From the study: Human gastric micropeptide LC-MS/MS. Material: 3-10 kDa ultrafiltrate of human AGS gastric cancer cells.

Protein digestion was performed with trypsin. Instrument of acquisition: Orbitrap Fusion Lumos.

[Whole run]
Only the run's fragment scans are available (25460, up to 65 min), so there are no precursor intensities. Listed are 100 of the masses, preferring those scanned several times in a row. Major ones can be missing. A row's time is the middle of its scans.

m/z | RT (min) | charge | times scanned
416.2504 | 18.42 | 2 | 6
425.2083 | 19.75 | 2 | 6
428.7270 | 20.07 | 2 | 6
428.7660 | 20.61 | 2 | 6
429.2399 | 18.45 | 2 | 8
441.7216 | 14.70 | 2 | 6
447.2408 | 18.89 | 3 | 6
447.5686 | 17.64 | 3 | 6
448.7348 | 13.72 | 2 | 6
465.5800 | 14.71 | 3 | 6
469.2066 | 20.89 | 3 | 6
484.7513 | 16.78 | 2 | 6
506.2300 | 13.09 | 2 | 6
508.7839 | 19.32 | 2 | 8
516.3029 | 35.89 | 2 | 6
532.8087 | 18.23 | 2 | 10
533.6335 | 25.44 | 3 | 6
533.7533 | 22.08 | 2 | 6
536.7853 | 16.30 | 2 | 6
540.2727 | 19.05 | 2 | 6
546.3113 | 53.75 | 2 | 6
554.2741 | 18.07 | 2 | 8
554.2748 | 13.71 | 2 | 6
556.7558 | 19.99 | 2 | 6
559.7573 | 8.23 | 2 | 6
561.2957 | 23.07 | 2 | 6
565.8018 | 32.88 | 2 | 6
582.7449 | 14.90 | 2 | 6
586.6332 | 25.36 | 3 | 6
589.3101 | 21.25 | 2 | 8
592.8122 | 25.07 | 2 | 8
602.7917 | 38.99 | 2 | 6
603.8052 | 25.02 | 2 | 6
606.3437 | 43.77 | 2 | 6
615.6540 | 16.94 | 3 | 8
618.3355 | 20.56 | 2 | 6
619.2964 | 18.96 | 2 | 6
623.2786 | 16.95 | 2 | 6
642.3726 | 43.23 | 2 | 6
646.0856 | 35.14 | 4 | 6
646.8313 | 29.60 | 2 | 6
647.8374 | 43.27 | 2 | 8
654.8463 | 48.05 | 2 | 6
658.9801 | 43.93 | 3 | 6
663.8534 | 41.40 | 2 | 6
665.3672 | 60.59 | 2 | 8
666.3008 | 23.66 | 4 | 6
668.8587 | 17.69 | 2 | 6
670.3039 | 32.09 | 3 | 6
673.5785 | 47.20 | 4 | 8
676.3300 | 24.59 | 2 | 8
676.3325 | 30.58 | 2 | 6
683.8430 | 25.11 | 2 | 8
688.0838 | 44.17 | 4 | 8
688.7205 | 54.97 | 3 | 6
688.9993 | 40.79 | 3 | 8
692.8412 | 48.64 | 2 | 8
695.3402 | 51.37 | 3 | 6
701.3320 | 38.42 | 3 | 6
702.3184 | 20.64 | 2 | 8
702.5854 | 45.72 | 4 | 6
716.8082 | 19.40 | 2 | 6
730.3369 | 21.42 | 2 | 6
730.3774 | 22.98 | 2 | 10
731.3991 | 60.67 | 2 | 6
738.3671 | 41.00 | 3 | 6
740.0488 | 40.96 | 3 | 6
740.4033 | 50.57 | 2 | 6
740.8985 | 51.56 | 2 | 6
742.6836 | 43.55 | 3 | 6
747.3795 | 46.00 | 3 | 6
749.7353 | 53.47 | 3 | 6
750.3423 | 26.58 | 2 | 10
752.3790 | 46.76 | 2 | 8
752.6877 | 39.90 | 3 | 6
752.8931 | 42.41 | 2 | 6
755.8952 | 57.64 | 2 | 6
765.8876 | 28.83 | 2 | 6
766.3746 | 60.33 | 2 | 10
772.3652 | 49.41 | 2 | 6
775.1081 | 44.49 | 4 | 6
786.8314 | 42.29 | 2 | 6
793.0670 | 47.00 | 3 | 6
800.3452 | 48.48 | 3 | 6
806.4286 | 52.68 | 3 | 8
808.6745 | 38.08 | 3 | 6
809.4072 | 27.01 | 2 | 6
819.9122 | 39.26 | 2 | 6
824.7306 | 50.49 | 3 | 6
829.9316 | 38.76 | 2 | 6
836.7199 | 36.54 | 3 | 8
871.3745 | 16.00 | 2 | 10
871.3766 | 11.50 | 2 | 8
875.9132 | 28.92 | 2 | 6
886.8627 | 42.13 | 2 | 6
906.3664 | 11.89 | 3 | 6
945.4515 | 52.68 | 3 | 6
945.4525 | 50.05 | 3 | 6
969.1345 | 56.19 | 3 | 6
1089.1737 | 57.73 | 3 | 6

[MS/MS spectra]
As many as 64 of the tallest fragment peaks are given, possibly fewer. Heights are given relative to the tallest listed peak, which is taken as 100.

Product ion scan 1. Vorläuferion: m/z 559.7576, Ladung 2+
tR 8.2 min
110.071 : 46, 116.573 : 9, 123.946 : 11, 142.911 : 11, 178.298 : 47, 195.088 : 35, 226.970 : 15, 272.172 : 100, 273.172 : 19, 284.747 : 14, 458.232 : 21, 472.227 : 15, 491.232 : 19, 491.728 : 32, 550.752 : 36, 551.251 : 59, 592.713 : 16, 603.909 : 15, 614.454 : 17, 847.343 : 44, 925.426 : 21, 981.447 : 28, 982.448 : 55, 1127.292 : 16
Peptide matches:
#1 HGNSHQGEPR | 90%
Ions assigned: 110.071 -> imm H | 195.088 -> b2 | 272.172 -> y2 | 458.232 -> y4 | 491.232 -> y9 2+ | 550.752 -> prec-H2O 2+ | 847.343 -> b8 | 981.447 -> y9

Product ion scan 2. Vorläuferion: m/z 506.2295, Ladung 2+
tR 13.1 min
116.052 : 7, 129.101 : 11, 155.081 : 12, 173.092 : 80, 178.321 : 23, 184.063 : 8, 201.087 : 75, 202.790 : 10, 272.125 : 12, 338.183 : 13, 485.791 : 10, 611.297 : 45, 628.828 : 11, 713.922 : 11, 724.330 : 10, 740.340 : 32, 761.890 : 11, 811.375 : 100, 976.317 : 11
Peptide matches:
#1 AEAESWYR | 99%
Ions assigned: 173.092 -> a2 | 201.087 -> b2 | 272.125 -> b3 | 338.183 -> y2 | 611.297 -> y4 | 740.340 -> y5 | 811.375 -> y6

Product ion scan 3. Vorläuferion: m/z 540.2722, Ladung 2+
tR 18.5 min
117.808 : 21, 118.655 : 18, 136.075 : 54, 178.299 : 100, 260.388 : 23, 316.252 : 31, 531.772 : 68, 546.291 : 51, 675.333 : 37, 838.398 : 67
Peptide matches:
#1 QLYEEEIR | 90%
Ions assigned: 136.075 -> imm Y | 546.291 -> y4 | 675.333 -> y5 | 838.398 -> y6

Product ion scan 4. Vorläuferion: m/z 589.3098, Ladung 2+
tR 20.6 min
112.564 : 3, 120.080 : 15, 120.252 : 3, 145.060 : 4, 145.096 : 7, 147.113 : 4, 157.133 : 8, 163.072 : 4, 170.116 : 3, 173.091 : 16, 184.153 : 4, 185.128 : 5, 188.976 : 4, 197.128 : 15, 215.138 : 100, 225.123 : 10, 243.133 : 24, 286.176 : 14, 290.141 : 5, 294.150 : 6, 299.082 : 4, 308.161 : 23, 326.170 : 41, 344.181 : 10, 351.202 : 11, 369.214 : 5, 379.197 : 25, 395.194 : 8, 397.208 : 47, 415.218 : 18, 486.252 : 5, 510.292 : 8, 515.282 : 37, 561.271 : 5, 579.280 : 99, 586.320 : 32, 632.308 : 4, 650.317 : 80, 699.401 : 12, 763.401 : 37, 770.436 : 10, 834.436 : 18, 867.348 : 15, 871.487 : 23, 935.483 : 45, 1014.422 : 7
Peptide matches:
#1 EITALAPSTM[Oxidation]K | 99%
Ions assigned: 145.096 -> internal TA-CO | 147.113 -> y1 | 157.133 -> internal AL-CO | 173.091 -> internal TA | 185.128 -> internal AL | 215.138 -> a2 | 225.123 -> b2-H2O | 243.133 -> b2 | 286.176 -> internal ITA | 290.141 -> y5 2+ | 294.150 -> y2 | 326.170 -> b3-H2O | 344.181 -> b3 | 369.214 -> internal LAPS | 395.194 -> y3 | 397.208 -> b4-H2O | 415.218 -> b4 | 510.292 -> b5-H2O | 515.282 -> y5-CH4SO | 561.271 -> y5-H2O | 579.280 -> y5 | 586.320 -> y6-CH4SO | 632.308 -> y6-H2O | 650.317 -> y6 | 699.401 -> y7-CH4SO | 763.401 -> y7 | 770.436 -> y8-CH4SO | 834.436 -> y8 | 871.487 -> y9-CH4SO | 935.483 -> y9

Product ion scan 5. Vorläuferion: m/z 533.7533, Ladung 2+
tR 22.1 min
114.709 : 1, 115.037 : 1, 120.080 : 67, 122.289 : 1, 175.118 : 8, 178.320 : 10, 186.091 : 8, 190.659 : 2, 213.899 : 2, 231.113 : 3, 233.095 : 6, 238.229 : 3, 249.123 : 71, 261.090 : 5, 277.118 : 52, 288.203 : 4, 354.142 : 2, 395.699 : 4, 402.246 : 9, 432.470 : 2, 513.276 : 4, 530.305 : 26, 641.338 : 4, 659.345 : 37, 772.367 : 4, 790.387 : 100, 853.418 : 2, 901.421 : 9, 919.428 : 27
Peptide matches:
#1 FEMEQNLR | 99%
Ions assigned: 120.080 -> imm F | 175.118 -> y1 | 233.095 -> internal EM-CO | 249.123 -> a2 | 261.090 -> internal EM | 277.118 -> b2 | 288.203 -> y2 | 395.699 -> y6 2+ | 402.246 -> y3 | 513.276 -> y4-NH3 | 530.305 -> y4 | 641.338 -> y5-H2O | 659.345 -> y5 | 790.387 -> y6 | 901.421 -> y7-H2O | 919.428 -> y7

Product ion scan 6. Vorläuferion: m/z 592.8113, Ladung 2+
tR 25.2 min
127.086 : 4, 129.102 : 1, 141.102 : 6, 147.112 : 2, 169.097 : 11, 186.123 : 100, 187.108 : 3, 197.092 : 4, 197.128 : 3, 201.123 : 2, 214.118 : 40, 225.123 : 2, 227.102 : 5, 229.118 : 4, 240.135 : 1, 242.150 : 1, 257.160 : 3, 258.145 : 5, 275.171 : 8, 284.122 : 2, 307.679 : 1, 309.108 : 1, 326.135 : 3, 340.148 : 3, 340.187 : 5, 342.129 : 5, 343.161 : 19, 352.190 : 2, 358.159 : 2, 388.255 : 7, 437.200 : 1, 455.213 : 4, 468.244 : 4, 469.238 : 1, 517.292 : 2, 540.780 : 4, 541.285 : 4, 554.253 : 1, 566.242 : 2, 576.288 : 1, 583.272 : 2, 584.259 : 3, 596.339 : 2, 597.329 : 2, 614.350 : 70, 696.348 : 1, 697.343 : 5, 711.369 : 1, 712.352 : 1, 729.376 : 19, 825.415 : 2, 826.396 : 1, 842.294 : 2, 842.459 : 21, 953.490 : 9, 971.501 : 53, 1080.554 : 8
Peptide matches:
#1 NVEIDPEIQK | 75%
#2 NVELDPEIQK | 20%
The I/L forms fit the peaks equally well.
Ions assigned under the best match: 129.102 -> y1-H2O | 147.112 -> y1 | 186.123 -> a2 | 197.092 -> b2-NH3 | 201.123 -> internal VE-CO | 214.118 -> b2 | 227.102 -> internal PE | 229.118 -> internal VE | 242.150 -> internal IQ | 257.160 -> y2-H2O | 258.145 -> y2-NH3 | 275.171 -> y2 | 307.679 -> y5 2+ | 326.135 -> b3-NH3 | 340.148 -> internal EID-H2O | 340.187 -> internal PEI | 342.129 -> internal DPE | 343.161 -> b3 | 358.159 -> internal EID | 388.255 -> y3 | 455.213 -> internal EIDP | 468.244 -> internal PEIQ | 517.292 -> y4 | 596.339 -> y5-H2O | 597.329 -> y5-NH3 | 614.350 -> y5 | 711.369 -> y6-H2O | 712.352 -> y6-NH3 | 729.376 -> y6 | 842.459 -> y7 | 953.490 -> y8-H2O | 971.501 -> y8

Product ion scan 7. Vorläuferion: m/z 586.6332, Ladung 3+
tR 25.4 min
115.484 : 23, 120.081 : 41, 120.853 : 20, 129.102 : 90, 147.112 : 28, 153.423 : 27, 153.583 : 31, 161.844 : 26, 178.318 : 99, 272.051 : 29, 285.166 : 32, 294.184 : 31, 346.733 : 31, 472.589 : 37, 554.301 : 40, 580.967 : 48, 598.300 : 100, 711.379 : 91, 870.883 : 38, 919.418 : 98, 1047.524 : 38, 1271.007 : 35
Peptide matches:
#1 QRPSEIKDYSPYFK | 99%
Ions assigned: 120.081 -> imm F | 129.102 -> y1-H2O | 147.112 -> y1 | 285.166 -> b2 | 294.184 -> y2 | 554.301 -> y4 | 580.967 -> prec-NH3 3+ | 598.300 -> b5 | 711.379 -> b6 | 919.418 -> y7 | 1047.524 -> y8

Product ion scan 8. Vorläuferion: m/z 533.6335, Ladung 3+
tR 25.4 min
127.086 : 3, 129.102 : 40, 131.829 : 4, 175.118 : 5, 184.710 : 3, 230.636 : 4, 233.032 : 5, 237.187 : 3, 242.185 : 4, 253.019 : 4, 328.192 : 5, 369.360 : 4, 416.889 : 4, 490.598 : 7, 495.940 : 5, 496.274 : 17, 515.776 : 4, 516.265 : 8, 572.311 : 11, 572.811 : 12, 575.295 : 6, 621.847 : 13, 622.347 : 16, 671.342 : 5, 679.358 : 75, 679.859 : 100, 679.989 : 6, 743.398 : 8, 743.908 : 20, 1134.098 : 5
Peptide matches:
#1 LKDVLLQVDDERR | 99%
Ions assigned: 175.118 -> y1 | 230.636 -> y3 2+ | 242.185 -> b2 | 495.940 -> y12 3+ | 515.776 -> y8 2+ | 572.311 -> y9 2+ | 572.811 -> y9 2+ iso1 | 575.295 -> y4 | 621.847 -> y10 2+ | 622.347 -> y10 2+ iso1 | 679.358 -> y11 2+ | 679.859 -> y11 2+ iso1 | 743.398 -> y12 2+

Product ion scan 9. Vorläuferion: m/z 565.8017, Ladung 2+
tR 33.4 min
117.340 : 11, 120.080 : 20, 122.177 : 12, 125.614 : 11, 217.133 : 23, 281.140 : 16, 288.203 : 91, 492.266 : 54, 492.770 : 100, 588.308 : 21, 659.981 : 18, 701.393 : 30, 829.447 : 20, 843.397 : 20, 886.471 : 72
Peptide matches:
#1 FPGQLNADLR | 99%
Ions assigned: 120.080 -> imm F | 217.133 -> a2 | 288.203 -> y2 | 492.266 -> y9 2+ | 588.308 -> y5 | 701.393 -> y6 | 829.447 -> y7 | 843.397 -> b8 | 886.471 -> y8

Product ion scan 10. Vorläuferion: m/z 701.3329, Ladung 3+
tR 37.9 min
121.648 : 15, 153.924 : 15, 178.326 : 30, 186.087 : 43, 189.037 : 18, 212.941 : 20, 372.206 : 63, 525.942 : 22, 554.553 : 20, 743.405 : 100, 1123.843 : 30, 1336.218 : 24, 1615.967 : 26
Peptide matches:
#1 GQVGGDVNVEM[Oxidation]DAAPGVDLSR | 60%
Ions assigned: 186.087 -> b2 | 372.206 -> y7 2+ | 743.405 -> y7

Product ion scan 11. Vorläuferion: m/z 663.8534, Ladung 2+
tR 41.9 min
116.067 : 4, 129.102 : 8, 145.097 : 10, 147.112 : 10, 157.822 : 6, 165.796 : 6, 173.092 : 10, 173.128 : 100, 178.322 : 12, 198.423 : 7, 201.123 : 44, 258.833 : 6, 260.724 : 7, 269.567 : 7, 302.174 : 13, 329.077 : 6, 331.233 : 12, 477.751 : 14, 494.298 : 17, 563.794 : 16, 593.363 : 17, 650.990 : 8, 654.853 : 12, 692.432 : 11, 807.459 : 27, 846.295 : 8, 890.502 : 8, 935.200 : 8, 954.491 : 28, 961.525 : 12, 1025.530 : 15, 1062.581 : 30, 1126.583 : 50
Peptide matches:
#1 TVTAM[Oxidation]DVVYALK | 99%
Ions assigned: 129.102 -> y1-H2O | 145.097 -> internal TA-CO | 147.112 -> y1 | 173.092 -> internal TA | 173.128 -> a2 | 201.123 -> b2 | 302.174 -> b3 | 331.233 -> y3 | 477.751 -> y8 2+ | 494.298 -> y4 | 563.794 -> y10 2+ | 593.363 -> y5 | 654.853 -> prec-H2O 2+ | 692.432 -> y6 | 807.459 -> y7 | 890.502 -> y8-CH4SO | 954.491 -> y8 | 1025.530 -> y9 | 1062.581 -> y10-CH4SO | 1126.583 -> y10

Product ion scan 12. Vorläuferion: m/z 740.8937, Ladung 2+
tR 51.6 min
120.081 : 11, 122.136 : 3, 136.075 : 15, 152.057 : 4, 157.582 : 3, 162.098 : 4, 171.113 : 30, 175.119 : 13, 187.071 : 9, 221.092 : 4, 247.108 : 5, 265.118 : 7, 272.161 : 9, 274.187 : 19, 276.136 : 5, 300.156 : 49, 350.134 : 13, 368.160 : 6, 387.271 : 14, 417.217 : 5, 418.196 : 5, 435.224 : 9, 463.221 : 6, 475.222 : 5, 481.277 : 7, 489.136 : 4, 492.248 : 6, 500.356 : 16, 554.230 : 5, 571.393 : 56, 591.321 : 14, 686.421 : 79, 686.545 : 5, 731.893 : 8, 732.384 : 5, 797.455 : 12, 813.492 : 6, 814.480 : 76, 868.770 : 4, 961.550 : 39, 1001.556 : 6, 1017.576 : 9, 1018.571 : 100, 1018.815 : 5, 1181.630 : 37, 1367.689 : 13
Peptide matches:
#1 LGEYGFQN[Deamidated]ALIVR | 99%
Ions assigned: 120.081 -> imm F | 136.075 -> imm Y | 171.113 -> b2 | 175.119 -> y1 | 187.071 -> internal GE | 221.092 -> internal YG | 272.161 -> a3 | 274.187 -> y2 | 276.136 -> internal FQ | 300.156 -> b3 | 350.134 -> internal GEY | 368.160 -> internal YGF | 387.271 -> y3 | 435.224 -> a4 | 463.221 -> b4 | 481.277 -> y8 2+ | 500.356 -> y4 | 571.393 -> y5 | 591.321 -> y10 2+ | 686.421 -> y6 | 731.893 -> prec-H2O 2+ | 732.384 -> prec-NH3 2+ | 797.455 -> y7-NH3 | 814.480 -> y7 | 961.550 -> y8 | 1018.571 -> y9 | 1181.630 -> y10 | 1367.689 -> y12

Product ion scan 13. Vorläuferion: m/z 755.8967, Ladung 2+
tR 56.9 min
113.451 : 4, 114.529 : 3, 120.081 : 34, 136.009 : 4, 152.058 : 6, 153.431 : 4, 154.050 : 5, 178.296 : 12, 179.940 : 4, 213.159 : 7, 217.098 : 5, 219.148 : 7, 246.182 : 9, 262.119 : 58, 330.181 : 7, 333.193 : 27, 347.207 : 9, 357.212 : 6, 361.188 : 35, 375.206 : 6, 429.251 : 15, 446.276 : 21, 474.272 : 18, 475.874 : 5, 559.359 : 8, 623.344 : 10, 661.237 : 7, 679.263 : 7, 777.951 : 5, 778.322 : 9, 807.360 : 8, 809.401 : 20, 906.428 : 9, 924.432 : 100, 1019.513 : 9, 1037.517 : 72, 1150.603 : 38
Peptide matches:
#1 GGFVLLDGETFEVK | 99%
Ions assigned: 120.081 -> imm F | 213.159 -> internal VL | 246.182 -> y2 | 262.119 -> b3 | 333.193 -> a4 | 357.212 -> y3-H2O | 361.188 -> b4 | 446.276 -> a5 | 474.272 -> b5 | 623.344 -> y5 | 809.401 -> y7 | 906.428 -> y8-H2O | 924.432 -> y8 | 1019.513 -> y9-H2O | 1037.517 -> y9 | 1150.603 -> y10

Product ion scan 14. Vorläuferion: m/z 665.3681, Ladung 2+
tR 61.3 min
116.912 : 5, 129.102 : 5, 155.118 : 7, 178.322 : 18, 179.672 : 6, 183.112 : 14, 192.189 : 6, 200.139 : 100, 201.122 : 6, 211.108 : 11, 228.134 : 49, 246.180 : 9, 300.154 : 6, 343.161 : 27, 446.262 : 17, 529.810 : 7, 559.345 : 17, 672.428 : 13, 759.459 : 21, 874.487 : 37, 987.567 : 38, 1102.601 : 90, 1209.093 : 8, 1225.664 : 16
Peptide matches:
#1 NLDLDSIIAEVK | 99%
Ions assigned: 129.102 -> y1-H2O | 183.112 -> internal SI-H2O | 200.139 -> a2 | 201.122 -> internal SI | 211.108 -> b2-NH3 | 228.134 -> b2 | 246.180 -> y2 | 300.154 -> internal AEV | 343.161 -> b3 | 446.262 -> y4 | 559.345 -> y5 | 672.428 -> y6 | 759.459 -> y7 | 874.487 -> y8 | 987.567 -> y9 | 1102.601 -> y10

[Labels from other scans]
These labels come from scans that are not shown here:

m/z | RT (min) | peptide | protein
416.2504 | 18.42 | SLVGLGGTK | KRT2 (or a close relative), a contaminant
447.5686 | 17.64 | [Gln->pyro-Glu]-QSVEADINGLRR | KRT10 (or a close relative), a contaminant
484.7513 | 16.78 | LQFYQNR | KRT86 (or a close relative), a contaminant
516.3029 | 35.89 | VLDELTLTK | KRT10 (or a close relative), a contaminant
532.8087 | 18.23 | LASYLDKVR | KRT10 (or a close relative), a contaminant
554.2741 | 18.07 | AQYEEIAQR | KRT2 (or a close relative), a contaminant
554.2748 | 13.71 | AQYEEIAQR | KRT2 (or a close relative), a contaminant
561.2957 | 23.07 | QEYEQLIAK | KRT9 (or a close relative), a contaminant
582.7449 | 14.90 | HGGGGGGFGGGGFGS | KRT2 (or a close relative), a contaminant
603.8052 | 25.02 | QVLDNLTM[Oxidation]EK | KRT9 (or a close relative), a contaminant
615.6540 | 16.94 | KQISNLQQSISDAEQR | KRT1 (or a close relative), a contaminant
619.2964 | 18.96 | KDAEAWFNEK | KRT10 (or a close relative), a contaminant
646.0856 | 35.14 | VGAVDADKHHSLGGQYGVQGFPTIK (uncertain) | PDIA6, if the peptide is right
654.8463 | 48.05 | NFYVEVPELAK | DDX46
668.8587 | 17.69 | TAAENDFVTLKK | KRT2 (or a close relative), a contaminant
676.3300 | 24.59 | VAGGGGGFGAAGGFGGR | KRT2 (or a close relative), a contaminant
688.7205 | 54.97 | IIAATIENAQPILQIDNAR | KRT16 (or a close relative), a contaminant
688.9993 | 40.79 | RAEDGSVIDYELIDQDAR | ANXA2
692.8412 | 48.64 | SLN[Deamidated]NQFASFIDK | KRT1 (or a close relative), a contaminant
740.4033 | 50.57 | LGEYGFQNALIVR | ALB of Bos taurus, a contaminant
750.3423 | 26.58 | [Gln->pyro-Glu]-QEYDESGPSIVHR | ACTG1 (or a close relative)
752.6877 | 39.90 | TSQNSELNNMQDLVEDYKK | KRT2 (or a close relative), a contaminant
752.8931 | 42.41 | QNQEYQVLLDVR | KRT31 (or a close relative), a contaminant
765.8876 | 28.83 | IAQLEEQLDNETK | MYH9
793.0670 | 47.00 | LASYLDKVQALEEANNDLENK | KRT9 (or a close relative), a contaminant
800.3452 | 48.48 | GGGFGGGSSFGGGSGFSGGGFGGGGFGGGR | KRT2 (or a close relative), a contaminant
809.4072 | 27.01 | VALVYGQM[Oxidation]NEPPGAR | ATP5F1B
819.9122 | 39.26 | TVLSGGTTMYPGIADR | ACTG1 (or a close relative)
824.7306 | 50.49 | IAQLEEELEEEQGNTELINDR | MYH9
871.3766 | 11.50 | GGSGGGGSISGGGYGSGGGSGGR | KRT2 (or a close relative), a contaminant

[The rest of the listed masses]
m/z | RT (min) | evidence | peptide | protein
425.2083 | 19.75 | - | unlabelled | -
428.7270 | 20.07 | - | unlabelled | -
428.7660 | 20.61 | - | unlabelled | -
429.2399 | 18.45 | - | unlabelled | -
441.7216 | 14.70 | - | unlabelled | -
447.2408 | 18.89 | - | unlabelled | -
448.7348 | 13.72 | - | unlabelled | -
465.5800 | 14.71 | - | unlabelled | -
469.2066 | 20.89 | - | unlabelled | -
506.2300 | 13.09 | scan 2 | AEAESWYR | KRT85 (or a close relative), a contaminant
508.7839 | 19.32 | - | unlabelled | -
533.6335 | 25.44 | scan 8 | LKDVLLQVDDERR | MYH9
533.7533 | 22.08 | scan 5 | FEMEQNLR | KRT9 (or a close relative), a contaminant
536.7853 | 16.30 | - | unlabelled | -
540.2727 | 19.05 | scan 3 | QLYEEEIR | KRT8 (or a close relative)
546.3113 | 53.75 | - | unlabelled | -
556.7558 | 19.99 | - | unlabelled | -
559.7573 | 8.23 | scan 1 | HGNSHQGEPR | KRT10 (or a close relative), a contaminant
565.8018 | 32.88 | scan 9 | FPGQLNADLR | TUBB4B (or a close relative)
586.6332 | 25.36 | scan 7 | QRPSEIKDYSPYFK | KRT16 (or a close relative), a contaminant
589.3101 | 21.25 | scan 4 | EITALAPSTM[Oxidation]K | ACTG1 (or a close relative)
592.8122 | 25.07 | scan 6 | NVEIDPEIQK (I or L uncertain) | KRT1 (or a close relative), a contaminant
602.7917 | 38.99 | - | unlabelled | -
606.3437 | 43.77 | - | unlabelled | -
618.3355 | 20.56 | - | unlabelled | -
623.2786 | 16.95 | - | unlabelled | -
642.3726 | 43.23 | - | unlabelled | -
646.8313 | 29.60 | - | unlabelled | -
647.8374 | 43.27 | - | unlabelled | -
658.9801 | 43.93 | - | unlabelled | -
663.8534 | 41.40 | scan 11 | TVTAM[Oxidation]DVVYALK | H4C1
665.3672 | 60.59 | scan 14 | NLDLDSIIAEVK | KRT2 (or a close relative), a contaminant
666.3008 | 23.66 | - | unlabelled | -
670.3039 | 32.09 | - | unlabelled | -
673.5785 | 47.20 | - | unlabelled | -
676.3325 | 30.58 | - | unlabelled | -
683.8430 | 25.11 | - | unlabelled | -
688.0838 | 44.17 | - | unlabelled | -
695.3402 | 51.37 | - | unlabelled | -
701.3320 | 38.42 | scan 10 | GQVGGDVNVEM[Oxidation]DAAPGVDLSR (uncertain) | KRT14 (or a close relative), a contaminant, if the peptide is right
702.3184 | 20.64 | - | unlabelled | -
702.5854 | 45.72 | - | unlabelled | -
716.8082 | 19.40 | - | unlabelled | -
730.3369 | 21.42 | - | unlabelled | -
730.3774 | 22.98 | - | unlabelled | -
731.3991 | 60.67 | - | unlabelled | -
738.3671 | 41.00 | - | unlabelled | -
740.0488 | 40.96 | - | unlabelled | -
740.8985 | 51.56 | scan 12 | LGEYGFQN[Deamidated]ALIVR | ALB of Bos taurus, a contaminant
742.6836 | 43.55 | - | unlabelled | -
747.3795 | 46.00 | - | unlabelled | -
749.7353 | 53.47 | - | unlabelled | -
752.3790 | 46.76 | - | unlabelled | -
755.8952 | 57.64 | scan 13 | GGFVLLDGETFEVK | SELENBP1
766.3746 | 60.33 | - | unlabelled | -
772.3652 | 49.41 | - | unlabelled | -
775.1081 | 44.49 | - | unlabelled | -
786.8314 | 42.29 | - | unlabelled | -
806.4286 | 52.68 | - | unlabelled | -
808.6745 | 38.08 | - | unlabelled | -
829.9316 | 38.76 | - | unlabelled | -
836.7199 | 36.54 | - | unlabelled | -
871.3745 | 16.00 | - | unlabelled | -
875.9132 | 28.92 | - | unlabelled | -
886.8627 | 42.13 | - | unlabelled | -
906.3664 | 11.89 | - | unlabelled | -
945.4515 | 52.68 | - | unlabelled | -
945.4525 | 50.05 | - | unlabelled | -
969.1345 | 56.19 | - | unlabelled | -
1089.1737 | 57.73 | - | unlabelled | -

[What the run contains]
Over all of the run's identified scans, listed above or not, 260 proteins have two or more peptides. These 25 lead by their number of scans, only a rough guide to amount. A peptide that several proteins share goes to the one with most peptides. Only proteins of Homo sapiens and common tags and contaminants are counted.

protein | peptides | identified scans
Keratin, type II cytoskeletal 1 (KRT1, P04264), a common contaminant | 62 | 254
Keratin, type I cytoskeletal 10 (KRT10, P13645), a common contaminant | 49 | 221
Keratin, type II cytoskeletal 2 epidermal (KRT2, P35908), a common contaminant | 45 | 141
Keratin, type I cytoskeletal 9 (KRT9, P35527), a common contaminant | 32 | 87
Actin, cytoplasmic 2 (ACTG1, P63261) (or a close relative) | 23 | 71
Neuroblast differentiation-associated protein AHNAK (AHNAK, Q09666) | 46 | 49
Myosin-9 (MYH9, P35579) | 32 | 43
Keratin, type II cytoskeletal 5 (KRT5, P13647), a common contaminant | 21 | 42
Keratin, type I cytoskeletal 14 (KRT14, P02533), a common contaminant | 16 | 42
Splicing factor 3B subunit 3 (SF3B3, Q15393) | 14 | 39
Plectin (PLEC, Q15149) | 35 | 38
Trypsin (P00761, Sus scrofa), a common contaminant | 5 | 36
Vimentin (VIM, P08670) | 20 | 32
Keratin, type I cytoskeletal 19 (KRT19, P08727) | 15 | 30
Keratin, type I cytoskeletal 16 (KRT16, P08779), a common contaminant | 10 | 29
Keratin, type II cytoskeletal 8 (KRT8, P05787) | 17 | 28
Annexin A2 (ANXA2, P07355) | 17 | 27
Myosin-10 (MYH10, P35580) | 22 | 24
Albumin (ALB, P02769, Bos taurus), a common contaminant | 11 | 22
Tubulin beta-4B chain (TUBB4B, P68371) | 14 | 21
ATP synthase F(1) complex subunit beta, mitochondrial (ATP5F1B, P06576) | 9 | 21
Keratin, type II cytoskeletal 6A (KRT6A, P02538), a common contaminant | 9 | 20
Desmoplakin (DSP, P15924) | 15 | 16
Endoplasmic reticulum chaperone BiP (HSPA5, P11021) | 14 | 16
ATP synthase F(1) complex subunit alpha, mitochondrial (ATP5F1A, P25705) | 12 | 16